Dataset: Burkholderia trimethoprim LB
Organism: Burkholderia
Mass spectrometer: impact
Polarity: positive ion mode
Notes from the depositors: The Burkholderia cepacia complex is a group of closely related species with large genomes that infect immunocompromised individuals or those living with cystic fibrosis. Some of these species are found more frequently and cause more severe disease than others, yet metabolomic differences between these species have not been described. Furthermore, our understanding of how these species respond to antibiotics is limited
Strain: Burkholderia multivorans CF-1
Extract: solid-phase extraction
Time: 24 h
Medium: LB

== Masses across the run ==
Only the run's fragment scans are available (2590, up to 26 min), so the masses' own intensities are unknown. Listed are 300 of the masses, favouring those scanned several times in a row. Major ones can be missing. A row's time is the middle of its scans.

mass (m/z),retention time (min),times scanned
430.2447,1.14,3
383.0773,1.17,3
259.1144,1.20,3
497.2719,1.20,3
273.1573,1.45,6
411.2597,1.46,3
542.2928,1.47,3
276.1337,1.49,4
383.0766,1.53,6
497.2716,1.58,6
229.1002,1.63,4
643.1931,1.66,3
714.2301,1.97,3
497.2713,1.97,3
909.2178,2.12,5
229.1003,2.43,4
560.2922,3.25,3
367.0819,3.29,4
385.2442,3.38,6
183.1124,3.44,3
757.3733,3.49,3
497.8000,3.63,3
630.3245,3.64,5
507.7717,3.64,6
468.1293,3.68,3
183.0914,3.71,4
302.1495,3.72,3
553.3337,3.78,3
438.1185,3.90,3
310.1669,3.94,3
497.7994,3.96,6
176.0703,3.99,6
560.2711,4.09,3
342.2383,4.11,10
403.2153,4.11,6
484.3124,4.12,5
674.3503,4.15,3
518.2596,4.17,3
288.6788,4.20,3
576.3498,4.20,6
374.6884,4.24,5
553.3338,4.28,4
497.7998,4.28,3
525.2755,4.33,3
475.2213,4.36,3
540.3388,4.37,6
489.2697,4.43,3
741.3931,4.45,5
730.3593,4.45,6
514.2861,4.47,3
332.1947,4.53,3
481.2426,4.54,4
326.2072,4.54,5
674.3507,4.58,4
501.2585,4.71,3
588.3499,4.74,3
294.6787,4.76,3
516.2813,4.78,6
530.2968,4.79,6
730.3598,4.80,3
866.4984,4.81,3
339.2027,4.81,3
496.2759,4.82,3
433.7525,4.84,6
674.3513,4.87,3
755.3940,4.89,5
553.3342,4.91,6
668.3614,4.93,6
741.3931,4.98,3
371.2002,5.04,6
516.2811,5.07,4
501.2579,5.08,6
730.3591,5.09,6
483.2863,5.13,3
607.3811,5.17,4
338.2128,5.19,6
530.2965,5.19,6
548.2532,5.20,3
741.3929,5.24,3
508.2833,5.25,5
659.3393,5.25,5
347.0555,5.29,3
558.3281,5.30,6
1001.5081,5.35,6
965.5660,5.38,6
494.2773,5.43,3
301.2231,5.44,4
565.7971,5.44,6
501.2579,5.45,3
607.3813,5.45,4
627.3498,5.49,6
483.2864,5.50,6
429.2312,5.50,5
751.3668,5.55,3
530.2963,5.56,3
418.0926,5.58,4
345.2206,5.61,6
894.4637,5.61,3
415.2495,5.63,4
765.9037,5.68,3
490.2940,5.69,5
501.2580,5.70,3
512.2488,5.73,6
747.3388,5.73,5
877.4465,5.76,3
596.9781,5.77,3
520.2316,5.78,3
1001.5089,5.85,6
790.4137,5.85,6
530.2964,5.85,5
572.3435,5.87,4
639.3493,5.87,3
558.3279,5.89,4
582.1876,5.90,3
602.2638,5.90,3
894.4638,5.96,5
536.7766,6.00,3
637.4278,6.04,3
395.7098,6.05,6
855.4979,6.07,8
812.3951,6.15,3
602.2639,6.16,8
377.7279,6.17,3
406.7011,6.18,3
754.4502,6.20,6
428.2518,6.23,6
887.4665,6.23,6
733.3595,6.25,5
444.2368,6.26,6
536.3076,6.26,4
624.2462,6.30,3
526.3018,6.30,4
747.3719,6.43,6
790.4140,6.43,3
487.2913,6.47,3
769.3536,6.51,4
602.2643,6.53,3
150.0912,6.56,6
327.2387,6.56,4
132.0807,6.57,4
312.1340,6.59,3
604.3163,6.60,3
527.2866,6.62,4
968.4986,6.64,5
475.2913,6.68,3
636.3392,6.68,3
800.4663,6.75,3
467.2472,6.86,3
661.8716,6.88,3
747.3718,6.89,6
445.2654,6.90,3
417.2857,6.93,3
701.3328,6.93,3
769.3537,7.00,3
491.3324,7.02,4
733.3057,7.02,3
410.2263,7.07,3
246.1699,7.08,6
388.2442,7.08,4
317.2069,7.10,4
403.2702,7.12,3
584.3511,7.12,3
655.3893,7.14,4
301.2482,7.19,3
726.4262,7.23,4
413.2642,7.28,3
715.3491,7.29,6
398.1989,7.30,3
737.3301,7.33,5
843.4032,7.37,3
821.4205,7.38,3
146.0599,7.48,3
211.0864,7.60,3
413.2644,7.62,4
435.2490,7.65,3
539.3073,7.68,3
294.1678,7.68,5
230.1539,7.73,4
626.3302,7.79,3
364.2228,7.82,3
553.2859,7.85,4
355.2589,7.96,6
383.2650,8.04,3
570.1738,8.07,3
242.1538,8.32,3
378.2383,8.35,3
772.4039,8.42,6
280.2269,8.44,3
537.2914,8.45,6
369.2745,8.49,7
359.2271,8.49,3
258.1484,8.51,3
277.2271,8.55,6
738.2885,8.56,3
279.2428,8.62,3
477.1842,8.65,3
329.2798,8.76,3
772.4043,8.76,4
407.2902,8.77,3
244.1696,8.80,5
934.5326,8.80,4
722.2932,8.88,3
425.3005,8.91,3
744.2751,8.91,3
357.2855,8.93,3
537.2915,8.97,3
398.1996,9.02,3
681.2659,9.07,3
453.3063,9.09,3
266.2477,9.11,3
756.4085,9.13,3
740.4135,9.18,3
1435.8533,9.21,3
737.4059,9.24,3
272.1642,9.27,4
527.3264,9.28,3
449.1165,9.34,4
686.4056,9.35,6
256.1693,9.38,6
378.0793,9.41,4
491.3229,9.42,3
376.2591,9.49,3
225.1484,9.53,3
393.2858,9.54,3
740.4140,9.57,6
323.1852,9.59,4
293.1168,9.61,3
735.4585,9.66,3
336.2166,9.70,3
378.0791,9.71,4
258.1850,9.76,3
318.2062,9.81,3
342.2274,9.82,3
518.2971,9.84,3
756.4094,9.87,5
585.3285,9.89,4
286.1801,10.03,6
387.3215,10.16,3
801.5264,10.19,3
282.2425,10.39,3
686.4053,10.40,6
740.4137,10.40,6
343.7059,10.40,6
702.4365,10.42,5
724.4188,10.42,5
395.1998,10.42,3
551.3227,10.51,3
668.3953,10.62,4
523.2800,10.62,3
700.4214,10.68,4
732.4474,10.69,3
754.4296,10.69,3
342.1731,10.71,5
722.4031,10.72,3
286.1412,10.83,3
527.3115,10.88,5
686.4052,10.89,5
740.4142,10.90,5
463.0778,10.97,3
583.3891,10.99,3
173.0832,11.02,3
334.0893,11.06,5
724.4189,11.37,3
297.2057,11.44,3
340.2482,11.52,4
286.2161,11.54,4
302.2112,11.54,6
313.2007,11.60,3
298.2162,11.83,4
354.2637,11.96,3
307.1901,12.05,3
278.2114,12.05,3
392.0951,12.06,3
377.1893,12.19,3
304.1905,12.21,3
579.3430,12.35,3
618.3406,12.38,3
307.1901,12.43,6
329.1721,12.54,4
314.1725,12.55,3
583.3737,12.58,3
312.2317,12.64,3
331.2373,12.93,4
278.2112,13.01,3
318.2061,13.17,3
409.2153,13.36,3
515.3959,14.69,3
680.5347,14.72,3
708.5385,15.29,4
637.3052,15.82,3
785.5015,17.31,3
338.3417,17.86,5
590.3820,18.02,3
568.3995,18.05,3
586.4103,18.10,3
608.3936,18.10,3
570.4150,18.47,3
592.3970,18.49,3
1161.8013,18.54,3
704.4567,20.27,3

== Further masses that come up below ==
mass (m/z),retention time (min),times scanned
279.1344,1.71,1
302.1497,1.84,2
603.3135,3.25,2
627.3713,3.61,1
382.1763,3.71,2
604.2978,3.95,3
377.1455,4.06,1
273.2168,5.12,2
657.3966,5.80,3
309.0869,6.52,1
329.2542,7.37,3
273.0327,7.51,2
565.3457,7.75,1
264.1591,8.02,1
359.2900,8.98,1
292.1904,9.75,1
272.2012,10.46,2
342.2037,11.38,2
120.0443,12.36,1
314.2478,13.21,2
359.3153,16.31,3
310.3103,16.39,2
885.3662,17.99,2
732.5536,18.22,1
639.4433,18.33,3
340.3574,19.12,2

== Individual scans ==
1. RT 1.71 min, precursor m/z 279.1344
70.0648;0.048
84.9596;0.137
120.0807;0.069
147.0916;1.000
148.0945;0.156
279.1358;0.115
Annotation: Likely alpha-ribazole, Cc1cc2ncn(C3OC(CO)C(O)C3O)c2cc1C (C14H18N2O4, [M+H]+). Likely class: Nucleoside and nucleotide analogues.
Peak formulas, by exact mass: 70.0648 = C4H8N+; 120.0807 = C8H10N+; 147.0916 = C9H11N2+ (piece *n1cnc2cc(C)c(C)cc21); 279.1358 = precursor
Possible structures for C14H18N2O4 [M+H]+ (probability): alpha-ribazole, Cc1cc2ncn(C3OC(CO)C(O)C3O)c2cc1C, p=0.81; none of these, p=0.19

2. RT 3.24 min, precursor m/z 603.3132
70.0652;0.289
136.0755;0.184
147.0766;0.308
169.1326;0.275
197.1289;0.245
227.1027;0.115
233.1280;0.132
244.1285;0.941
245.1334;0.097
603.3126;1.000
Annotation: [M+H]+ of C29H42N6O8; probably CC(C)C(N)C(=O)N1CCCC1C(=O)NC(Cc1ccc(O)cc1)C(=O)N1CCCC1C(=O)NC(CCC(N)=O)C(=O)O or a near isomer. Likely class: Polypeptides.
Peak formulas, by exact mass: 70.0652 = C4H8N+; 136.0755 = C8H10NO+; 147.0766 = C5H11N2O3+; 169.1326 = C9H17N2O+; 197.1289 = C10H17N2O2+; 227.1027 = C10H15N2O4+; 233.1280 = C13H17N2O2+; 244.1285 = C10H18N3O4+; 603.3126 = precursor

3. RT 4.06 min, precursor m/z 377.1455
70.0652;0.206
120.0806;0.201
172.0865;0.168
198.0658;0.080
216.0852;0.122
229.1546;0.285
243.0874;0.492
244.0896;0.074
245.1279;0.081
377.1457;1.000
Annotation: Likely Riboflavin, Cc1cc2nc3c(=O)[nH]c(=O)nc-3n(CC(O)C(O)C(O)CO)c2cc1C (C17H20N4O6, [M+H]+). Likely class: Pteridines and derivatives.
Peak formulas, by exact mass: 70.0652 = C4H8N+; 120.0806 = C8H10N+; 172.0865 = C10H10N3+; 198.0658 = C11H8N3O+; 216.0852 = C7H12N4O4+•; 243.0874 = C12H11N4O2+ (piece *n1c2nc(=O)[nH]c(=O)c-2nc2cc(C)c(C)cc21); 245.1279 = C14H17N2O2+; 377.1457 = precursor
Possible structures for C17H20N4O6 [M+H]+ (probability): Riboflavin, Cc1cc2nc3c(=O)[nH]c(=O)nc-3n(CC(O)C(O)C(O)CO)c2cc1C, p=0.82; Cc1cc2nc3[nH]c(=O)n(CC(O)C(O)C(O)CO)c(=O)c3nc2cc1C, p=0.03; Cc1cccc2c1nc1c(=O)n(C)c(=O)nc-1n2CC(O)C(O)C(O)CO, p=0.03; none of these, p=0.12

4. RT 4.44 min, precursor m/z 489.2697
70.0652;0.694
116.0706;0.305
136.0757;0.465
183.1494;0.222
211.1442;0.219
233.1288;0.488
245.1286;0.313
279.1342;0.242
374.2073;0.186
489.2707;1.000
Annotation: [M+H]+ of C25H36N4O6; a weak lead is CC(C)CC(N)C(=O)N1CCCC1C(=O)NC(Cc1ccc(O)cc1)C(=O)N1CCCC1C(=O)O or something close to it. Likely class: Polypeptides.
Peak formulas, by exact mass: 70.0652 = C4H8N+; 116.0706 = C5H10NO2+; 136.0757 = C8H10NO+; 183.1494 = C10H19N2O+; 211.1442 = C11H19N2O2+; 233.1288 = C13H17N2O2+; 245.1286 = C14H17N2O2+; 279.1342 = C14H19N2O4+; 374.2073 = C20H28N3O4+; 489.2707 = precursor
Possible structures for C25H36N4O6 [M+H]+ (probability): CC(C)CC(N)C(=O)N1CCCC1C(=O)NC(Cc1ccc(O)cc1)C(=O)N1CCCC1C(=O)O, p=0.11; none of these, p=0.89

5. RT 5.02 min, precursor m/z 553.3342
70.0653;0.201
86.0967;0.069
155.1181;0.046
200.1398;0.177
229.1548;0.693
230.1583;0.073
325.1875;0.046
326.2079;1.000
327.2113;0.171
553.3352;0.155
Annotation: [M+H]+ of C26H44N6O7; a weak lead is CCC(C)C(NC(=O)C(N)CC(N)=O)C(=O)N1CCCC1C(=O)N1CCCC1C(=O)NC(CC(C)C)C(=O)O or something close to it. Likely class: Polypeptides.
Peak formulas, by exact mass: 70.0653 = C4H8N+; 86.0967 = C5H12N+; 155.1181 = C8H15N2O+; 200.1398 = C9H18N3O2+; 229.1548 = C11H21N2O3+; 325.1875 = C15H25N4O4+; 326.2079 = C16H28N3O4+; 553.3352 = precursor

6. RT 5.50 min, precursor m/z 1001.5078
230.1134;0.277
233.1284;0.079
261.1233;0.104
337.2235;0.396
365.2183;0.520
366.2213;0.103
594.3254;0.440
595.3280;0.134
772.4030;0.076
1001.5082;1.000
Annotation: [M+H]+ of C50H68N10O12; a weak lead is CCC(C)C(NC(=O)C1CCCN1C(=O)CNC(=O)C1CCCN1C(=O)C(Cc1ccccc1)NC(=O)C1CCCN1C(=O)C(N)Cc1ccc(O)cc1)C(=O)N1CCCC1C(=O)NC(CC(N)=O)C(=O)O or something close to it. Likely class: Carboxylic acids and derivatives.
Peak formulas, by exact mass: 230.1134 = C9H16N3O4+; 233.1284 = C13H17N2O2+; 261.1233 = C14H17N2O3+; 337.2235 = C17H29N4O3+; 365.2183 = C18H29N4O4+; 1001.5082 = precursor
Possible structures for C50H68N10O12 [M+H]+ (probability): CCC(C)C(NC(=O)C1CCCN1C(=O)CNC(=O)C1CCCN1C(=O)C(Cc1ccccc1)NC(=O)C1CCCN1C(=O)C(N)Cc1ccc(O)cc1)C(=O)N1CCCC1C(=O)NC(CC(N)=O)C(=O)O, p=0.38; none of these, p=0.62

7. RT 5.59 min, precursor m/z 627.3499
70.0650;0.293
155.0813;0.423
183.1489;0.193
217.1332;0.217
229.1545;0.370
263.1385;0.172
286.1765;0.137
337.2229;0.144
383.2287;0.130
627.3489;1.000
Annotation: [M+H]+ of C32H46N6O7; probably Isoleucine, L-prolyl-phenylalanyl-prolylglycyl-prolyl-, CCC(C)C(NC(=O)C1CCCN1C(=O)CNC(=O)C1CCCN1C(=O)C(Cc1ccccc1)NC(=O)C1CCCN1)C(=O)O or a near isomer. Likely class: Polypeptides.
Peak formulas, by exact mass: 70.0650 = C4H8N+; 155.0813 = C7H11N2O2+; 183.1489 = C10H19N2O+; 217.1332 = C13H17N2O+; 229.1545 = C11H21N2O3+; 263.1385 = C14H19N2O3+; 286.1765 = C13H24N3O4+; 383.2287 = C18H31N4O5+; 627.3489 = precursor

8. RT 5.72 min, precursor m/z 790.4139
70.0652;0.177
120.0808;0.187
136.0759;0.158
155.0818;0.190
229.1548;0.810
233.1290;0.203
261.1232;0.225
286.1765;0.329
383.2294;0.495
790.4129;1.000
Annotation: [M+H]+ of C41H55N7O9; probably CCC(C)C(NC(=O)C1CCCN1C(=O)CNC(=O)C1CCCN1C(=O)C(Cc1ccccc1)NC(=O)C1CCCN1C(=O)C(N)Cc1ccc(O)cc1)C(=O)O or a near isomer.
Peak formulas, by exact mass: 70.0652 = C4H8N+; 120.0808 = C8H10N+; 136.0759 = C8H10NO+; 155.0818 = C7H11N2O2+; 229.1548 = C11H21N2O3+; 233.1290 = C13H17N2O2+; 261.1232 = C14H17N2O3+; 383.2294 = C18H31N4O5+; 790.4129 = precursor

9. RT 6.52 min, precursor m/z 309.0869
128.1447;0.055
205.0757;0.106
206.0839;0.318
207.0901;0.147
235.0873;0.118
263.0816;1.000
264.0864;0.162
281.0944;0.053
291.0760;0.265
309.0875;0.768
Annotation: Likely Flazin, O=C(O)c1cc2c([nH]c3ccccc32)c(-c2ccc(CO)o2)n1 (C17H12N2O4, [M+H]+). Likely class: Harmala alkaloids.
Peak formulas, by exact mass: 205.0757 = C14H9N2+; 206.0839 = C14H10N2+•; 235.0873 = C15H11N2O+; 263.0816 = C16H11N2O2+; 291.0760 = C17H11N2O3+; 309.0875 = precursor
Possible structures for C17H12N2O4 [M+H]+ (probability): Flazin, O=C(O)c1cc2c([nH]c3ccccc32)c(-c2ccc(CO)o2)n1, p=0.81; none of these, p=0.19

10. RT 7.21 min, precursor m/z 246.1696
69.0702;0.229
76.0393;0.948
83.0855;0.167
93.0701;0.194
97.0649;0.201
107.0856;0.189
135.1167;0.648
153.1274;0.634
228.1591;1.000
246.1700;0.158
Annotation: Putatively 3-hydroxydecanoyl glycine (C12H23NO4, [M+H]+): N(CC(=O)O)C(=O)CC(O)CCCCCCC.
Peak formulas, by exact mass: 69.0702 = C5H9+; 76.0393 = C2H6NO2+; 83.0855 = C6H11+; 93.0701 = C7H9+; 97.0649 = C6H9O+; 107.0856 = C8H11+; 135.1167 = C10H15+; 153.1274 = C10H17O+; 228.1591 = C12H22NO3+; 246.1700 = precursor

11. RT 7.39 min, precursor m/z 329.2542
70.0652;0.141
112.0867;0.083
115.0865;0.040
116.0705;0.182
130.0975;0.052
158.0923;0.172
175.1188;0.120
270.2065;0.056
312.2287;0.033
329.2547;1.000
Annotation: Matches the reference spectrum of C10:0 N-Acyl Arginine. Formula C16H32N4O3, ion [M+H]+, structure CCCCCCCCCC(=O)NC(CCCN=C(N)N)C(=O)O. Regioisomers cannot be ruled out by MS2.
Peak formulas, by exact mass: 70.0652 = C4H8N+; 112.0867 = C5H10N3+; 115.0865 = C5H11N2O+; 116.0705 = C5H10NO2+; 130.0975 = C5H12N3O+; 158.0923 = C6H12N3O2+ (piece *C(CCCN=C(N)N)C(=O)O); 175.1188 = C6H15N4O2+ (piece *NC(CCCN=C(N)N)C(=O)O); 270.2065 = C15H28NO3+ (piece *CCCC(NC(=O)CCCCCCCCC)C(=O)O); 312.2287 = C16H30N3O3+; 329.2547 = precursor

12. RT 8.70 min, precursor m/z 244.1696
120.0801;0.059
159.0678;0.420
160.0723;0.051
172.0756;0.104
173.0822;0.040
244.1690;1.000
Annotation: [M+H]+ of C16H21NO: HHQ, CCCCCCCc1cc(=O)c2ccccc2[nH]1. Likely class: Quinolines and derivatives.
Peak formulas, by exact mass: 120.0801 = C8H10N+; 159.0678 = C10H9NO+•; 172.0756 = C11H10NO+ (piece *CCc1cc(=O)c2ccccc2[nH]1); 244.1690 = precursor
Possible structures for C16H21NO [M+H]+ (probability): HHQ, CCCCCCCc1cc(=O)c2ccccc2[nH]1, p=0.99; none of these, p=0.01

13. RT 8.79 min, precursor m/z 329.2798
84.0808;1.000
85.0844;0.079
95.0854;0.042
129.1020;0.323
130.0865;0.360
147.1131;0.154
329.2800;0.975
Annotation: [M+H]+ of C18H36N2O3; a weak lead is Lauroyl Lysine, CCCCCCCCCCCC(=O)NCCCCC(N)C(=O)O or something close to it. Likely class: Carboxylic acids and derivatives.
Peak formulas, by exact mass: 84.0808 = C5H10N+; 95.0854 = C7H11+; 129.1020 = C6H13N2O+; 130.0865 = C6H12NO2+; 147.1131 = C6H15N2O2+; 329.2800 = precursor

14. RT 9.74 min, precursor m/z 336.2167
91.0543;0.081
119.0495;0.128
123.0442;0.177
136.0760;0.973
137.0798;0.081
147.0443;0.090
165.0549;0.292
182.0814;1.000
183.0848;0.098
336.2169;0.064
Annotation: [M+H]+ of C10:0 N-Acyl Tyrosine (C19H29NO4); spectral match. C(CC)CCCCCCC(=O)NC(Cc1ccc(O)cc1)C(=O)O. Compound class: Organic acids and derivatives / Carboxylic acids and derivatives.
Peak formulas, by exact mass: 91.0543 = C7H7+ benzyl/tropylium; 119.0495 = C8H7O+; 123.0442 = C7H7O2+; 136.0760 = C8H10NO+ tyrosine immonium; 147.0443 = C9H7O2+; 165.0549 = C9H9O3+ (piece *C(Cc1ccc(O)cc1)C(=O)O); 182.0814 = C9H12NO3+ (piece *NC(Cc1ccc(O)cc1)C(=O)O); 336.2169 = precursor

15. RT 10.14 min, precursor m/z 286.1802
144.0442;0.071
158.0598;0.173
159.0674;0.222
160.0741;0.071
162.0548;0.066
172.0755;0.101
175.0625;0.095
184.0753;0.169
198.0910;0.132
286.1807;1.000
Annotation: C18H23NO2, [M+H]+, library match (level 2). SMILES c1(C)c(O)c2ccccc2[n+]([O-])c1CC=CCCCCC.
Peak formulas, by exact mass: 144.0442 = C9H6NO+; 158.0598 = C10H8NO+; 159.0674 = C10H9NO+•; 162.0548 = C9H8NO2+; 172.0755 = C11H10NO+; 175.0625 = C10H9NO2+•; 184.0753 = C12H10NO+; 198.0910 = C13H12NO+; 286.1807 = precursor

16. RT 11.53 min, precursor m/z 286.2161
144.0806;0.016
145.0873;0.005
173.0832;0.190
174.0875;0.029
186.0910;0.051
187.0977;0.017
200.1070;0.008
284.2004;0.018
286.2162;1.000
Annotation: Likely HMNQ, CCCCCCCCCc1[nH]c2ccccc2c(=O)c1C (C19H27NO, [M+H]+). Likely class: Quinolines and derivatives.
Peak formulas, by exact mass: 144.0806 = C10H10N+; 173.0832 = C11H11NO+•; 186.0910 = C12H12NO+ (piece *CCc1[nH]c2ccccc2c(=O)c1C); 200.1070 = C13H14NO+ (piece *CCCc1[nH]c2ccccc2c(=O)c1C); 286.2162 = precursor
Possible structures for C19H27NO [M+H]+ (probability): HMNQ, CCCCCCCCCc1[nH]c2ccccc2c(=O)c1C, p=0.81; none of these, p=0.19

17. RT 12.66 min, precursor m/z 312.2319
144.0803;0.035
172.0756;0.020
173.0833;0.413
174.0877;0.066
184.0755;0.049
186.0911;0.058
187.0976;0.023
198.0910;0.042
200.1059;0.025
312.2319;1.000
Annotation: [M+H]+ of C21H29NO; a weak lead is CCCCCCCCC=CCc1[nH]c2ccccc2c(=O)c1C or something close to it. Likely class: Quinolines and derivatives.
Peak formulas, by exact mass: 144.0803 = C10H10N+; 172.0756 = C11H10NO+; 173.0833 = C11H11NO+•; 184.0755 = C12H10NO+; 186.0911 = C12H12NO+; 198.0910 = C13H12NO+; 312.2319 = precursor

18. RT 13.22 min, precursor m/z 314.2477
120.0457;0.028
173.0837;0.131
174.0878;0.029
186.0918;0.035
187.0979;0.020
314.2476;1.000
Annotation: [M+H]+ of C21H31NO; a weak lead is 3-methyl-2-undecyl-1H-quinolin-4-one, CCCCCCCCCCCc1[nH]c2ccccc2c(=O)c1C or something close to it. Likely class: Quinolines and derivatives.
Peak formulas, by exact mass: 173.0837 = C11H11NO+•; 186.0918 = C12H12NO+; 314.2476 = precursor

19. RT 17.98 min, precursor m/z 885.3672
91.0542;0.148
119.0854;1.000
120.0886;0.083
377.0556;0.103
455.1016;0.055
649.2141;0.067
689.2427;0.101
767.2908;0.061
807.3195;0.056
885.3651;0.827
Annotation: Tentatively CC(C)(c1ccccc1)c1ccc(OP2(=O)OCC3(CO2)COP(=O)(Oc2ccc(C(C)(C)c4ccccc4)cc2C(C)(C)c2ccccc2)OC3)c(C(C)(C)c2ccccc2)c1 (C53H58O8P2, [M+H]+). A better scan would help confirm this.
Peak formulas, by exact mass: 91.0542 = C7H7+; 119.0854 = C9H11+; 377.0556 = C14H19O8P2+; 455.1016 = C20H25O8P2+; 649.2141 = C42H34O5P+; 807.3195 = C47H53O8P2+; 885.3651 = precursor
Possible structures for C53H58O8P2 [M+H]+ (probability): CC(C)(c1ccccc1)c1ccc(OP2(=O)OCC3(CO2)COP(=O)(Oc2ccc(C(C)(C)c4ccccc4)cc2C(C)(C)c2ccccc2)OC3)c(C(C)(C)c2ccccc2)c1, p=0.52; none of these, p=0.48

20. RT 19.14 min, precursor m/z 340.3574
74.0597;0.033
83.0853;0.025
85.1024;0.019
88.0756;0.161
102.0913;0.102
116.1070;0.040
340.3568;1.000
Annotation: [M+H]+ of C22H45NO; a weak lead is Docosanamide, CCCCCCCCCCCCCCCCCCCCCC(N)=O or something close to it. Likely class: Fatty Acyls.
Peak formulas, by exact mass: 74.0597 = C3H8NO+; 83.0853 = C6H11+; 88.0756 = C4H10NO+; 102.0913 = C5H12NO+; 116.1070 = C6H14NO+; 340.3568 = precursor

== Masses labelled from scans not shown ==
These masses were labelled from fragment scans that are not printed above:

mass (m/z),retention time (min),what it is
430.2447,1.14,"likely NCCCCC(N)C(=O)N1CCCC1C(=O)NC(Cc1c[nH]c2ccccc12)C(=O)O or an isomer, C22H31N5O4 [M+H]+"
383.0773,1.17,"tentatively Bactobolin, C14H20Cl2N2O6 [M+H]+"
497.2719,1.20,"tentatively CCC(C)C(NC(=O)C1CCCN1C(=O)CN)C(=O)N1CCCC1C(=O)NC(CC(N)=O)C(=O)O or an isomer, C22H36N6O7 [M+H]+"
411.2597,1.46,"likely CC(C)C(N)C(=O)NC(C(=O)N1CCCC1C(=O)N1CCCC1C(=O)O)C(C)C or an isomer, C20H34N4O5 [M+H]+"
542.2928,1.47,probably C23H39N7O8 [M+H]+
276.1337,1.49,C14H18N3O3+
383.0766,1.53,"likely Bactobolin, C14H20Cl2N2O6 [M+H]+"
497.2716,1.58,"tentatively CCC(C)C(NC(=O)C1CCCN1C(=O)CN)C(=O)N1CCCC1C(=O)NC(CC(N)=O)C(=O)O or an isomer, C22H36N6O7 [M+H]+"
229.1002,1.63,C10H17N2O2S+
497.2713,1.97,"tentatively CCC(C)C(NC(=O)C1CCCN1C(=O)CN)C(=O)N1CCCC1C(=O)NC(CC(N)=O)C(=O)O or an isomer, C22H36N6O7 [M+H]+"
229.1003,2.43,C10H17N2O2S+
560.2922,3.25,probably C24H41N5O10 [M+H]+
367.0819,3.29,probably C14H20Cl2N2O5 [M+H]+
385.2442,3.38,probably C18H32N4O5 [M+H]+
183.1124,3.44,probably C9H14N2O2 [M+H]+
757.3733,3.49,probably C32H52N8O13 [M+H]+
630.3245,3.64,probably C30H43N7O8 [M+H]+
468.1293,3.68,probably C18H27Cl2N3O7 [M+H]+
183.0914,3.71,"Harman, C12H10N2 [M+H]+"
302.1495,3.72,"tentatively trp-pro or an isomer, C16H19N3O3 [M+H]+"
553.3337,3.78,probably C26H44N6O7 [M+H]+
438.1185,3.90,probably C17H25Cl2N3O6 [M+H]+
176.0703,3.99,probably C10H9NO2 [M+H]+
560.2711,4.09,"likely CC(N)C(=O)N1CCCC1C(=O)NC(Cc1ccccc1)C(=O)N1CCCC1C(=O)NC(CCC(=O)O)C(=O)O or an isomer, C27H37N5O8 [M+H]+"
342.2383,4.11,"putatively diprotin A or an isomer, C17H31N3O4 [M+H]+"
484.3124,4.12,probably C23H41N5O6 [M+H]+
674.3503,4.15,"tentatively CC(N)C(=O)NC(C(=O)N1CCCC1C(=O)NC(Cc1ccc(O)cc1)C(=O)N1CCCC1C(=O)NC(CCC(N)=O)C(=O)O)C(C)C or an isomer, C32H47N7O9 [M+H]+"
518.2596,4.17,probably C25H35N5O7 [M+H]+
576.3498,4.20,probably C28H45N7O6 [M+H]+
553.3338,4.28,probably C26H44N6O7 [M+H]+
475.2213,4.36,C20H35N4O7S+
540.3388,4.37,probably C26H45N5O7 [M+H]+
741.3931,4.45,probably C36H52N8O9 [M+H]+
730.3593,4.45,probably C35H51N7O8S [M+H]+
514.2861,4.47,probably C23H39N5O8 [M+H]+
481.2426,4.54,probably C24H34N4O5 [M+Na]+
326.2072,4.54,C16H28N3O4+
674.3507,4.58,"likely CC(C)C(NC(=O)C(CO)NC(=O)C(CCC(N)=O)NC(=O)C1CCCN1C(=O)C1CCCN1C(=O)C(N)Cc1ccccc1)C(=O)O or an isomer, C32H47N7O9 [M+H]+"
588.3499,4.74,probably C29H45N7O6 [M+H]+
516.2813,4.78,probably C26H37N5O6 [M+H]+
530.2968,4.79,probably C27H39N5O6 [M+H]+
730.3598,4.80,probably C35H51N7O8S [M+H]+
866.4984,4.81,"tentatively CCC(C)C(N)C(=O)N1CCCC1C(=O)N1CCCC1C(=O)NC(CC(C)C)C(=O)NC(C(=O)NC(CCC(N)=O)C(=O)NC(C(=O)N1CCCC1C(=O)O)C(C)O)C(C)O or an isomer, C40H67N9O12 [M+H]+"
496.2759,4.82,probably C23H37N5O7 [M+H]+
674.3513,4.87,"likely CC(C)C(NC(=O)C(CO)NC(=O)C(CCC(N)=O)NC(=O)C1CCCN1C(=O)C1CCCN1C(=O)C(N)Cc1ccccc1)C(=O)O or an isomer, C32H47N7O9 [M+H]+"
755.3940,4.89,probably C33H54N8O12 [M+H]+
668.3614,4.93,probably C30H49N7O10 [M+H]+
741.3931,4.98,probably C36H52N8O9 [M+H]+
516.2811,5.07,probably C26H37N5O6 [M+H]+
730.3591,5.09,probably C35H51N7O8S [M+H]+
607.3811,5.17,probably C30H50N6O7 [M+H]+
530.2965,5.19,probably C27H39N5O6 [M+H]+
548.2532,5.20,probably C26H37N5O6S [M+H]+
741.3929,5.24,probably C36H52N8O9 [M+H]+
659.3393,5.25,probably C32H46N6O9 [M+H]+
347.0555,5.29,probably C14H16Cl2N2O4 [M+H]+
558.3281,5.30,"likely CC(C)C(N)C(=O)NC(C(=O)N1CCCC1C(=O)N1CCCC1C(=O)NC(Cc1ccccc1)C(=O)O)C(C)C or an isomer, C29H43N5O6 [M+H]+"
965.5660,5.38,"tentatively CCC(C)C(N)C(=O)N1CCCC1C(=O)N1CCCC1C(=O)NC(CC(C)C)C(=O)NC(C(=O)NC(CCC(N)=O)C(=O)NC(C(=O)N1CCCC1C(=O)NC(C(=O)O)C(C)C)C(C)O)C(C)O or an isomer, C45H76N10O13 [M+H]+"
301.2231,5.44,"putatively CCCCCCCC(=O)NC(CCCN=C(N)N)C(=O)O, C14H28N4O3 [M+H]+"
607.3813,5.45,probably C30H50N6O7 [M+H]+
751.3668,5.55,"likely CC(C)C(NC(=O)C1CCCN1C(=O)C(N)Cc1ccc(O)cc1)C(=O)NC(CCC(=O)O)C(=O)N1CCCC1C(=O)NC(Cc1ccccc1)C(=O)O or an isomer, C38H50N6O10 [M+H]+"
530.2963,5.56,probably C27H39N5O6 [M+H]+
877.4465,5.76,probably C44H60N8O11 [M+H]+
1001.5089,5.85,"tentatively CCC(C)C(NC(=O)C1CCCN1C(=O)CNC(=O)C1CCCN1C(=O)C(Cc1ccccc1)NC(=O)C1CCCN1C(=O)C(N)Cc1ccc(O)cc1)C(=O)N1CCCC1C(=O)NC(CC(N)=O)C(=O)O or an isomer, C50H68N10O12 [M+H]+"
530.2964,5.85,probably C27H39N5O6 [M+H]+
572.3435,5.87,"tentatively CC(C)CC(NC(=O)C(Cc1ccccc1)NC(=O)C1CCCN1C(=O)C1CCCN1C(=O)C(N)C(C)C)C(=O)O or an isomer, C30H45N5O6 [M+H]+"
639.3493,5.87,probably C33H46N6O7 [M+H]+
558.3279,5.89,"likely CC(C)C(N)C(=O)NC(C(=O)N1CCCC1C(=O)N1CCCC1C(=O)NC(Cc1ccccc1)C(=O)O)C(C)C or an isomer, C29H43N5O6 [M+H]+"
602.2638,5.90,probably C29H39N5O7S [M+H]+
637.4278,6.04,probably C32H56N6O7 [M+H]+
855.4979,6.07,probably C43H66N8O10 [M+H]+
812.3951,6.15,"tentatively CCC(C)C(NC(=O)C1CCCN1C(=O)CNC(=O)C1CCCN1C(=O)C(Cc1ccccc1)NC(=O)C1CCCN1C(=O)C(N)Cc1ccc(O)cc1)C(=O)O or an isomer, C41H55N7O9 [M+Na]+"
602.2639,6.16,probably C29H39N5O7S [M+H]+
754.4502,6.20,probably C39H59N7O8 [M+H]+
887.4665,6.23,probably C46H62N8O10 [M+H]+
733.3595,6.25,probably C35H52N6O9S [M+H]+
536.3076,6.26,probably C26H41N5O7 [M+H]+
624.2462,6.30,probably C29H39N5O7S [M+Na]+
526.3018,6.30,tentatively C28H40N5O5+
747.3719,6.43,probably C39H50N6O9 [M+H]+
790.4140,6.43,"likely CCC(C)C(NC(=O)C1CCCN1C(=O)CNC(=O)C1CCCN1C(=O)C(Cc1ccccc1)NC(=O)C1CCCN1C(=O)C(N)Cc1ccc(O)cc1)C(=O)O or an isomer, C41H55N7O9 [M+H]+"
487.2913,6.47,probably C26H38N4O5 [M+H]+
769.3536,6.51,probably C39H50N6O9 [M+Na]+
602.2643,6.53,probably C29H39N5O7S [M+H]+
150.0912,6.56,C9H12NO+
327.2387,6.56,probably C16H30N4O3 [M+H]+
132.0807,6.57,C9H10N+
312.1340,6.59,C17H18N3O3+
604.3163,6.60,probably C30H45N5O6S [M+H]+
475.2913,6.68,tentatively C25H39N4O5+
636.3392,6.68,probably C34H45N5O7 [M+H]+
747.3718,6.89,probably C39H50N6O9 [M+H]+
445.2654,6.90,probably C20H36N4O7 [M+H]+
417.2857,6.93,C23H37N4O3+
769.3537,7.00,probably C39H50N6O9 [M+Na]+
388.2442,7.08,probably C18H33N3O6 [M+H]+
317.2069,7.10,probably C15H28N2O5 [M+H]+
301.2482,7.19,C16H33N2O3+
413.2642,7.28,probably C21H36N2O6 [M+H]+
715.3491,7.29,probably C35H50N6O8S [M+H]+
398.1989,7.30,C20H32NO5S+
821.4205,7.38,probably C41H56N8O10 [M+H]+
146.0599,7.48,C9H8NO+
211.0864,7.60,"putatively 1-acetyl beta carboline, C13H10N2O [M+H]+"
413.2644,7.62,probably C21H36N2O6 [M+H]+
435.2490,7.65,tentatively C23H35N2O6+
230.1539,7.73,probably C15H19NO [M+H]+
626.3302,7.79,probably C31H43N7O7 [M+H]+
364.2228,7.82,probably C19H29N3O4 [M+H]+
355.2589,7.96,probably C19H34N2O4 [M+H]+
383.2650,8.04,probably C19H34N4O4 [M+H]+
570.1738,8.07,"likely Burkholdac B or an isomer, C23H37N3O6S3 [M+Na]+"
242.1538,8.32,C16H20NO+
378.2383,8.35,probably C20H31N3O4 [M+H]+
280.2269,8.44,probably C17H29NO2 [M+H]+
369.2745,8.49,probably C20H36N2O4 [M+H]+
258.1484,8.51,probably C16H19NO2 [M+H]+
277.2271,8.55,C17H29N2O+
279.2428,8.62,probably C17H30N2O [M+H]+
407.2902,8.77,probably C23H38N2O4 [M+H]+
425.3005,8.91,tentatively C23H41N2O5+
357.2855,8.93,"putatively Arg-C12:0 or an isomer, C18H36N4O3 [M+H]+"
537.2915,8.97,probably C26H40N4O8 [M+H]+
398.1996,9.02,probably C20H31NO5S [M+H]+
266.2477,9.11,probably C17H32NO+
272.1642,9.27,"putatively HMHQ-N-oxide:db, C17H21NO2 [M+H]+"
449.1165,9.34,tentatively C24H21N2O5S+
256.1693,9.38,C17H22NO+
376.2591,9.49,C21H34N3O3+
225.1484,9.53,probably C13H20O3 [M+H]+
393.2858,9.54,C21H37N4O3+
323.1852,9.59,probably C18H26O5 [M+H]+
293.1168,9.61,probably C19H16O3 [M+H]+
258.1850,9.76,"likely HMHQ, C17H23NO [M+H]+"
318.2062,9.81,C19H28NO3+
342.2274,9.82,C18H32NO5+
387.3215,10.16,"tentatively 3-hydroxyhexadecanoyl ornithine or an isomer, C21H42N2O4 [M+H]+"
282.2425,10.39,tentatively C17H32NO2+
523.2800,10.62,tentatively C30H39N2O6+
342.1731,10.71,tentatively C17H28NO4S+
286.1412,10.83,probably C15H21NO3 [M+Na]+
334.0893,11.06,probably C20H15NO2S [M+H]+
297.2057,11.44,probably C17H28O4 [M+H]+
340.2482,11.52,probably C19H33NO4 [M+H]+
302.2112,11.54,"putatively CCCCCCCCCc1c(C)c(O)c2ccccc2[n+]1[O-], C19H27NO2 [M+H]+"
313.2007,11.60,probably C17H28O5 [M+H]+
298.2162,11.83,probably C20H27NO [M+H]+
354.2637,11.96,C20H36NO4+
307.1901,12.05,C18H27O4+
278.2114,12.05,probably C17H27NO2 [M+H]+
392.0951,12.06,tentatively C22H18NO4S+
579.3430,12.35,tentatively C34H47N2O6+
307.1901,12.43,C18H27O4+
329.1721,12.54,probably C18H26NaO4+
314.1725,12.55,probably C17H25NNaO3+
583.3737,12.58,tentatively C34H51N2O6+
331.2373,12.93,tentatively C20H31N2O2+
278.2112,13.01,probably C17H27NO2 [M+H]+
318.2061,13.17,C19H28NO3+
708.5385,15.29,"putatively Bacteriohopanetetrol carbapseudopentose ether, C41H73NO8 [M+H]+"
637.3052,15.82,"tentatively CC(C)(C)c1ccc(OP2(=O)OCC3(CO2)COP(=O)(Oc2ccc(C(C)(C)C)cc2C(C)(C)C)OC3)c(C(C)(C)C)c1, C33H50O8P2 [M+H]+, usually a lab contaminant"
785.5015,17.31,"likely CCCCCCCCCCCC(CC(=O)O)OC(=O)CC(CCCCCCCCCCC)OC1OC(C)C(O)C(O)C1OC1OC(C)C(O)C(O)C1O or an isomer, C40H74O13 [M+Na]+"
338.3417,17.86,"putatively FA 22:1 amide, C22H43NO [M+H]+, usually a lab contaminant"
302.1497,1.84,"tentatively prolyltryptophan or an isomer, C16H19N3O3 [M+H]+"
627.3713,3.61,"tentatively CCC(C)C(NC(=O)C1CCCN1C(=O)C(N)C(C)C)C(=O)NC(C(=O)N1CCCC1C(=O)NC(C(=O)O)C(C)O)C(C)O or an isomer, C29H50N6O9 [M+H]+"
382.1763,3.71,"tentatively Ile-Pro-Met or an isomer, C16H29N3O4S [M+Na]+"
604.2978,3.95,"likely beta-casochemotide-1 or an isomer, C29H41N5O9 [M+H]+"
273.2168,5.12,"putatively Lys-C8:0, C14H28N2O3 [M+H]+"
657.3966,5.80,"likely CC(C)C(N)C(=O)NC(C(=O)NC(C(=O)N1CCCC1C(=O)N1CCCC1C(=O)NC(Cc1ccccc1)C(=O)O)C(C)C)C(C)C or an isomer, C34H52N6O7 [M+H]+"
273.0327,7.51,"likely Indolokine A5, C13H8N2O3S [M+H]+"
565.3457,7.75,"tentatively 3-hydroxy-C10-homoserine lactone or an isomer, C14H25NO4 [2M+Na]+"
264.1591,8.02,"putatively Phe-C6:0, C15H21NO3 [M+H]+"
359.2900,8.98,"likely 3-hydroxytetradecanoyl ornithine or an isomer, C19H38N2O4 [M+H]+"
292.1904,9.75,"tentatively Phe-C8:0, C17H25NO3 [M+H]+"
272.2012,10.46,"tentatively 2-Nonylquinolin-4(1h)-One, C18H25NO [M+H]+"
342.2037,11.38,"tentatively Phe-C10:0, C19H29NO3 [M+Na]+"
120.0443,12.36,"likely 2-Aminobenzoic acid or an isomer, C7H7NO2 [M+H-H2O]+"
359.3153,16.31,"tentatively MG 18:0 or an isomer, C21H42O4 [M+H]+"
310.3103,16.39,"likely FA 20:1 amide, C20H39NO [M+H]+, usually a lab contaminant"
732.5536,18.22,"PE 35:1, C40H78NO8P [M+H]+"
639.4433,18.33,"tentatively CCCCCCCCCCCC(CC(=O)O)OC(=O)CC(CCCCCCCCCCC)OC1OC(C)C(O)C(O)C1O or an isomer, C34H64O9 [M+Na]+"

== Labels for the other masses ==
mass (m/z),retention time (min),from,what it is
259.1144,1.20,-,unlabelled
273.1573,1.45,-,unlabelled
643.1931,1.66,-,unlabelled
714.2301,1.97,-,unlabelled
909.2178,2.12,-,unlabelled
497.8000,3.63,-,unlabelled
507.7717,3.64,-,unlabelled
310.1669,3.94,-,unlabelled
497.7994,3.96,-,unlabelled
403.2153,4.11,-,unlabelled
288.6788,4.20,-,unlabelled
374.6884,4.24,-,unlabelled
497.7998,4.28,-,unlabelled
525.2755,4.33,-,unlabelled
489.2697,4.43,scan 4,"tentatively CC(C)CC(N)C(=O)N1CCCC1C(=O)NC(Cc1ccc(O)cc1)C(=O)N1CCCC1C(=O)O or an isomer, C25H36N4O6 [M+H]+"
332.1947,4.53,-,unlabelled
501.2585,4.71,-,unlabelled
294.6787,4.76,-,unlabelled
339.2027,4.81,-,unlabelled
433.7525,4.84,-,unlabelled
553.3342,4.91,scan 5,"tentatively CCC(C)C(NC(=O)C(N)CC(N)=O)C(=O)N1CCCC1C(=O)N1CCCC1C(=O)NC(CC(C)C)C(=O)O or an isomer, C26H44N6O7 [M+H]+"
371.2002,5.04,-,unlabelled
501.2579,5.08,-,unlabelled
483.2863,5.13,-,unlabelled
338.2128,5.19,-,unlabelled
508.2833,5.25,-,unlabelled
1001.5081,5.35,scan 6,"tentatively CCC(C)C(NC(=O)C1CCCN1C(=O)CNC(=O)C1CCCN1C(=O)C(Cc1ccccc1)NC(=O)C1CCCN1C(=O)C(N)Cc1ccc(O)cc1)C(=O)N1CCCC1C(=O)NC(CC(N)=O)C(=O)O or an isomer, C50H68N10O12 [M+H]+"
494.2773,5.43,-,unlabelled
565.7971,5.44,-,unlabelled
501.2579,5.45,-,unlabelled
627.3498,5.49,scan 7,"likely Isoleucine, L-prolyl-phenylalanyl-prolylglycyl-prolyl- or an isomer, C32H46N6O7 [M+H]+"
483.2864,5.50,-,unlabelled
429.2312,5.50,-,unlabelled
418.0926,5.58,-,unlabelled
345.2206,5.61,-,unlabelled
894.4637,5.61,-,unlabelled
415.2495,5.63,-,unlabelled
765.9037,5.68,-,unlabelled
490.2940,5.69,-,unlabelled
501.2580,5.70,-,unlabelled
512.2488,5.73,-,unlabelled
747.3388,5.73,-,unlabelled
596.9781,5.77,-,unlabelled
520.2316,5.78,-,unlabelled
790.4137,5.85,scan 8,"likely CCC(C)C(NC(=O)C1CCCN1C(=O)CNC(=O)C1CCCN1C(=O)C(Cc1ccccc1)NC(=O)C1CCCN1C(=O)C(N)Cc1ccc(O)cc1)C(=O)O or an isomer, C41H55N7O9 [M+H]+"
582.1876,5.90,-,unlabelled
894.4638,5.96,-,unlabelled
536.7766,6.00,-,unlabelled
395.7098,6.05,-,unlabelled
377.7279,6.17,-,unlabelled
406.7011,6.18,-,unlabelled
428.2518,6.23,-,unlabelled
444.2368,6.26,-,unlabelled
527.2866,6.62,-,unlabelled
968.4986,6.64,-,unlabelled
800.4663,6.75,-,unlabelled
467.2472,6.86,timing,probably [M+Na]+ of the molecule that gives 445.2654 (C20H36N4O7)
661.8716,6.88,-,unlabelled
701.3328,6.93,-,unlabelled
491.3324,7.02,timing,probably [2M+H]+ of the molecule that gives 246.1699 (putatively 3-hydroxydecanoyl glycine)
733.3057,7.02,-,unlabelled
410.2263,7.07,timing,probably [M+Na]+ of the molecule that gives 388.2442 (C18H33N3O6)
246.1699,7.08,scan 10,"putatively 3-hydroxydecanoyl glycine, C12H23NO4 [M+H]+"
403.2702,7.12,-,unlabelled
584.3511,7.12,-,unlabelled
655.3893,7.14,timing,probably [2M+Na]+ of the molecule that gives 317.2069 (C15H28N2O5)
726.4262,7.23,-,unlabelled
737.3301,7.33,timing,probably [M+Na]+ of the molecule that gives 715.3491 (C35H50N6O8S)
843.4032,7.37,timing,probably [M+Na]+ of the molecule that gives 821.4205 (C41H56N8O10)
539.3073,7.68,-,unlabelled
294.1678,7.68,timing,probably [M+Na]+ of the molecule that gives 565.3457 (tentatively 3-hydroxy-C10-homoserine lactone or an isomer)
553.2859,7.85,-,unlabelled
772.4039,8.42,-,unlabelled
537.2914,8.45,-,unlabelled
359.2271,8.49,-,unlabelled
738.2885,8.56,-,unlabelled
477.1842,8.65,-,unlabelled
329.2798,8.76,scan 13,"tentatively Lauroyl Lysine or an isomer, C18H36N2O3 [M+H]+"
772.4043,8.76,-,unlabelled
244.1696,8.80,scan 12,"HHQ, C16H21NO [M+H]+"
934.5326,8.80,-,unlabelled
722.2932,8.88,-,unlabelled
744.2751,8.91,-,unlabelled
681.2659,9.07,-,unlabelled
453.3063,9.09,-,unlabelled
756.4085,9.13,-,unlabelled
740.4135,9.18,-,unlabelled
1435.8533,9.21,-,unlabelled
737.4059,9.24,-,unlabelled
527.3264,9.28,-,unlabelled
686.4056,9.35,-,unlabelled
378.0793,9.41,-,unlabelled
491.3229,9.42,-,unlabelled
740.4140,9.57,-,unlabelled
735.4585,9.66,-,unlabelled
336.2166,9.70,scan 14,"putatively C10:0 N-Acyl Tyrosine, C19H29NO4 [M+H]+"
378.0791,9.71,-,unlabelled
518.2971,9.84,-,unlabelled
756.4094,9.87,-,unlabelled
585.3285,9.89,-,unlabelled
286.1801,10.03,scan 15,"putatively CCCCCC=CCc1c(C)c(O)c2ccccc2[n+]1[O-], C18H23NO2 [M+H]+"
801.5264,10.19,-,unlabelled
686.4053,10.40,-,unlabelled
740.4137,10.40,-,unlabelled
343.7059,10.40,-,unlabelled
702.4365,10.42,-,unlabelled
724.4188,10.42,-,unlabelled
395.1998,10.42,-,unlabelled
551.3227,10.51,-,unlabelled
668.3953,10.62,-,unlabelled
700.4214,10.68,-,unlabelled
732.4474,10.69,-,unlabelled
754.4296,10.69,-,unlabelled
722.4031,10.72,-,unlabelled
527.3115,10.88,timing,probably [2M+H]+ of the molecule that gives 286.1412 (C15H21NO3)
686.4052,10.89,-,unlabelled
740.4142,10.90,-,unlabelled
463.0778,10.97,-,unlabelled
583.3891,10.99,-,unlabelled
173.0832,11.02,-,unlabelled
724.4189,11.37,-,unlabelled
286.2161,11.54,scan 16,"likely HMNQ, C19H27NO [M+H]+"
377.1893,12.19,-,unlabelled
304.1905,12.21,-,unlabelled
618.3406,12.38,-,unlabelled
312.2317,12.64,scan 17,"tentatively CCCCCCCCC=CCc1[nH]c2ccccc2c(=O)c1C or an isomer, C21H29NO [M+H]+"
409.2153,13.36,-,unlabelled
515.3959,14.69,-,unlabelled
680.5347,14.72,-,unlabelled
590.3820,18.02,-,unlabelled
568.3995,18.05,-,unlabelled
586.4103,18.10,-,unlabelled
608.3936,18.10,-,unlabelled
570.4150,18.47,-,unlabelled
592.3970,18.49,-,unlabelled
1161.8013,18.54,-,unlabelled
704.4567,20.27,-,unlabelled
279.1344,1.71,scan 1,"likely alpha-ribazole, C14H18N2O4 [M+H]+"
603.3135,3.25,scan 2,"likely CC(C)C(N)C(=O)N1CCCC1C(=O)NC(Cc1ccc(O)cc1)C(=O)N1CCCC1C(=O)NC(CCC(N)=O)C(=O)O or an isomer, C29H42N6O8 [M+H]+"
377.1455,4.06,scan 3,"likely Riboflavin, C17H20N4O6 [M+H]+"
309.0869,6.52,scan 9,"likely Flazin, C17H12N2O4 [M+H]+"
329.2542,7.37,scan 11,"putatively C10:0 N-Acyl Arginine, C16H32N4O3 [M+H]+"
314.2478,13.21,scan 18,"tentatively 3-methyl-2-undecyl-1H-quinolin-4-one or an isomer, C21H31NO [M+H]+"
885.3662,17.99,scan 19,"tentatively CC(C)(c1ccccc1)c1ccc(OP2(=O)OCC3(CO2)COP(=O)(Oc2ccc(C(C)(C)c4ccccc4)cc2C(C)(C)c2ccccc2)OC3)c(C(C)(C)c2ccccc2)c1, C53H58O8P2 [M+H]+, usually a lab contaminant"
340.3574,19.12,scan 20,"tentatively Docosanamide or an isomer, C22H45NO [M+H]+, usually a lab contaminant"

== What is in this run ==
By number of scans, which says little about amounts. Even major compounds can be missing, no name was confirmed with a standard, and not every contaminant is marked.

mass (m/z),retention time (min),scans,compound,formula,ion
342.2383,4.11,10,putatively diprotin A or an isomer,C17H31N3O4,[M+H]+
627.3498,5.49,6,"likely Isoleucine, L-prolyl-phenylalanyl-prolylglycyl-prolyl- or an isomer",C32H46N6O7,[M+H]+
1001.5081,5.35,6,tentatively CCC(C)C(NC(=O)C1CCCN1C(=O)CNC(=O)C1CCCN1C(=O)C(Cc1ccccc1)NC(=O)C1CCCN1C(=O)C(N)Cc1ccc(O)cc1)C(=O)N1CCCC1C(=O)NC(CC(N)=O)C(=O)O or an isomer,C50H68N10O12,[M+H]+
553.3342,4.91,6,tentatively CCC(C)C(NC(=O)C(N)CC(N)=O)C(=O)N1CCCC1C(=O)N1CCCC1C(=O)NC(CC(C)C)C(=O)O or an isomer,C26H44N6O7,[M+H]+
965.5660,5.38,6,tentatively CCC(C)C(N)C(=O)N1CCCC1C(=O)N1CCCC1C(=O)NC(CC(C)C)C(=O)NC(C(=O)NC(CCC(N)=O)C(=O)NC(C(=O)N1CCCC1C(=O)NC(C(=O)O)C(C)C)C(C)O)C(C)O or an isomer,C45H76N10O13,[M+H]+
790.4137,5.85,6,likely CCC(C)C(NC(=O)C1CCCN1C(=O)CNC(=O)C1CCCN1C(=O)C(Cc1ccccc1)NC(=O)C1CCCN1C(=O)C(N)Cc1ccc(O)cc1)C(=O)O or an isomer,C41H55N7O9,[M+H]+
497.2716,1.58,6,tentatively CCC(C)C(NC(=O)C1CCCN1C(=O)CN)C(=O)N1CCCC1C(=O)NC(CC(N)=O)C(=O)O or an isomer,C22H36N6O7,[M+H]+
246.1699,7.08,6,putatively 3-hydroxydecanoyl glycine,C12H23NO4,[M+H]+
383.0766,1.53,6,likely Bactobolin,C14H20Cl2N2O6,[M+H]+
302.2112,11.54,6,putatively CCCCCCCCCc1c(C)c(O)c2ccccc2[n+]1[O-],C19H27NO2,[M+H]+
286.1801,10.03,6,putatively CCCCCC=CCc1c(C)c(O)c2ccccc2[n+]1[O-],C18H23NO2,[M+H]+
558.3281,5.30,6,likely CC(C)C(N)C(=O)NC(C(=O)N1CCCC1C(=O)N1CCCC1C(=O)NC(Cc1ccccc1)C(=O)O)C(C)C or an isomer,C29H43N5O6,[M+H]+
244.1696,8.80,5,HHQ,C16H21NO,[M+H]+
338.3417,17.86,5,"putatively FA 22:1 amide, usually a lab contaminant",C22H43NO,[M+H]+
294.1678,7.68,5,tentatively 3-hydroxy-C10-homoserine lactone or an isomer,C14H25NO4,probably [M+Na]+
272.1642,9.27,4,putatively HMHQ-N-oxide:db,C17H21NO2,[M+H]+
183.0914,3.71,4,Harman,C12H10N2,[M+H]+
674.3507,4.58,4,likely CC(C)C(NC(=O)C(CO)NC(=O)C(CCC(N)=O)NC(=O)C1CCCN1C(=O)C1CCCN1C(=O)C(N)Cc1ccccc1)C(=O)O or an isomer,C32H47N7O9,[M+H]+
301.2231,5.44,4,putatively CCCCCCCC(=O)NC(CCCN=C(N)N)C(=O)O,C14H28N4O3,[M+H]+
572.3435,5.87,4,tentatively CC(C)CC(NC(=O)C(Cc1ccccc1)NC(=O)C1CCCN1C(=O)C1CCCN1C(=O)C(N)C(C)C)C(=O)O or an isomer,C30H45N5O6,[M+H]+
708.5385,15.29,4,putatively Bacteriohopanetetrol carbapseudopentose ether,C41H73NO8,[M+H]+
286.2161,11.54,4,likely HMNQ,C19H27NO,[M+H]+
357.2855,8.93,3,putatively Arg-C12:0 or an isomer,C18H36N4O3,[M+H]+
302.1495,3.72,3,tentatively trp-pro or an isomer,C16H19N3O3,[M+H]+
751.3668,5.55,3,likely CC(C)C(NC(=O)C1CCCN1C(=O)C(N)Cc1ccc(O)cc1)C(=O)NC(CCC(=O)O)C(=O)N1CCCC1C(=O)NC(Cc1ccccc1)C(=O)O or an isomer,C38H50N6O10,[M+H]+
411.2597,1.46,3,likely CC(C)C(N)C(=O)NC(C(=O)N1CCCC1C(=O)N1CCCC1C(=O)O)C(C)C or an isomer,C20H34N4O5,[M+H]+
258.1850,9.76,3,likely HMHQ,C17H23NO,[M+H]+
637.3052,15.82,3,"tentatively CC(C)(C)c1ccc(OP2(=O)OCC3(CO2)COP(=O)(Oc2ccc(C(C)(C)C)cc2C(C)(C)C)OC3)c(C(C)(C)C)c1, usually a lab contaminant",C33H50O8P2,[M+H]+
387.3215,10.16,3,tentatively 3-hydroxyhexadecanoyl ornithine or an isomer,C21H42N2O4,[M+H]+
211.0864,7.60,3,putatively 1-acetyl beta carboline,C13H10N2O,[M+H]+
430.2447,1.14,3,likely NCCCCC(N)C(=O)N1CCCC1C(=O)NC(Cc1c[nH]c2ccccc12)C(=O)O or an isomer,C22H31N5O4,[M+H]+
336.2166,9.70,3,putatively C10:0 N-Acyl Tyrosine,C19H29NO4,[M+H]+
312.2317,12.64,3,tentatively CCCCCCCCC=CCc1[nH]c2ccccc2c(=O)c1C or an isomer,C21H29NO,[M+H]+
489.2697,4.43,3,tentatively CC(C)CC(N)C(=O)N1CCCC1C(=O)NC(Cc1ccc(O)cc1)C(=O)N1CCCC1C(=O)O or an isomer,C25H36N4O6,[M+H]+
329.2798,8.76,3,tentatively Lauroyl Lysine or an isomer,C18H36N2O3,[M+H]+
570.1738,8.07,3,likely Burkholdac B or an isomer,C23H37N3O6S3,[M+Na]+
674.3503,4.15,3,tentatively CC(N)C(=O)NC(C(=O)N1CCCC1C(=O)NC(Cc1ccc(O)cc1)C(=O)N1CCCC1C(=O)NC(CCC(N)=O)C(=O)O)C(C)C or an isomer,C32H47N7O9,[M+H]+
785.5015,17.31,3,likely CCCCCCCCCCCC(CC(=O)O)OC(=O)CC(CCCCCCCCCCC)OC1OC(C)C(O)C(O)C1OC1OC(C)C(O)C(O)C1O or an isomer,C40H74O13,[M+Na]+
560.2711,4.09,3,likely CC(N)C(=O)N1CCCC1C(=O)NC(Cc1ccccc1)C(=O)N1CCCC1C(=O)NC(CCC(=O)O)C(=O)O or an isomer,C27H37N5O8,[M+H]+
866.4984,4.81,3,tentatively CCC(C)C(N)C(=O)N1CCCC1C(=O)N1CCCC1C(=O)NC(CC(C)C)C(=O)NC(C(=O)NC(CCC(N)=O)C(=O)NC(C(=O)N1CCCC1C(=O)O)C(C)O)C(C)O or an isomer,C40H67N9O12,[M+H]+
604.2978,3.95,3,likely beta-casochemotide-1 or an isomer,C29H41N5O9,[M+H]+
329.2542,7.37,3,putatively C10:0 N-Acyl Arginine,C16H32N4O3,[M+H]+
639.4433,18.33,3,tentatively CCCCCCCCCCCC(CC(=O)O)OC(=O)CC(CCCCCCCCCCC)OC1OC(C)C(O)C(O)C1O or an isomer,C34H64O9,[M+Na]+
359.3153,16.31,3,tentatively MG 18:0 or an isomer,C21H42O4,[M+H]+
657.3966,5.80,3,likely CC(C)C(N)C(=O)NC(C(=O)NC(C(=O)N1CCCC1C(=O)N1CCCC1C(=O)NC(Cc1ccccc1)C(=O)O)C(C)C)C(C)C or an isomer,C34H52N6O7,[M+H]+
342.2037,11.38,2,tentatively Phe-C10:0,C19H29NO3,[M+Na]+
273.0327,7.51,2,likely Indolokine A5,C13H8N2O3S,[M+H]+
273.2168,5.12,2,putatively Lys-C8:0,C14H28N2O3,[M+H]+
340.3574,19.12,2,"tentatively Docosanamide or an isomer, usually a lab contaminant",C22H45NO,[M+H]+
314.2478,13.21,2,tentatively 3-methyl-2-undecyl-1H-quinolin-4-one or an isomer,C21H31NO,[M+H]+
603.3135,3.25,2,likely CC(C)C(N)C(=O)N1CCCC1C(=O)NC(Cc1ccc(O)cc1)C(=O)N1CCCC1C(=O)NC(CCC(N)=O)C(=O)O or an isomer,C29H42N6O8,[M+H]+
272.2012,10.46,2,tentatively 2-Nonylquinolin-4(1h)-One,C18H25NO,[M+H]+
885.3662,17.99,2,"tentatively CC(C)(c1ccccc1)c1ccc(OP2(=O)OCC3(CO2)COP(=O)(Oc2ccc(C(C)(C)c4ccccc4)cc2C(C)(C)c2ccccc2)OC3)c(C(C)(C)c2ccccc2)c1, usually a lab contaminant",C53H58O8P2,[M+H]+
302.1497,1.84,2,tentatively prolyltryptophan or an isomer,C16H19N3O3,[M+H]+
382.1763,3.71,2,tentatively Ile-Pro-Met or an isomer,C16H29N3O4S,[M+Na]+
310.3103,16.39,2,"likely FA 20:1 amide, usually a lab contaminant",C20H39NO,[M+H]+
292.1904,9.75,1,tentatively Phe-C8:0,C17H25NO3,[M+H]+
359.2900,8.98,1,likely 3-hydroxytetradecanoyl ornithine or an isomer,C19H38N2O4,[M+H]+
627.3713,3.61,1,tentatively CCC(C)C(NC(=O)C1CCCN1C(=O)C(N)C(C)C)C(=O)NC(C(=O)N1CCCC1C(=O)NC(C(=O)O)C(C)O)C(C)O or an isomer,C29H50N6O9,[M+H]+
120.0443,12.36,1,likely 2-Aminobenzoic acid or an isomer,C7H7NO2,[M+H-H2O]+
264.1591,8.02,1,putatively Phe-C6:0,C15H21NO3,[M+H]+
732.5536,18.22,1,PE 35:1,C40H78NO8P,[M+H]+
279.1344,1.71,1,likely alpha-ribazole,C14H18N2O4,[M+H]+
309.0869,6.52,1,likely Flazin,C17H12N2O4,[M+H]+
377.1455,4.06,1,likely Riboflavin,C17H20N4O6,[M+H]+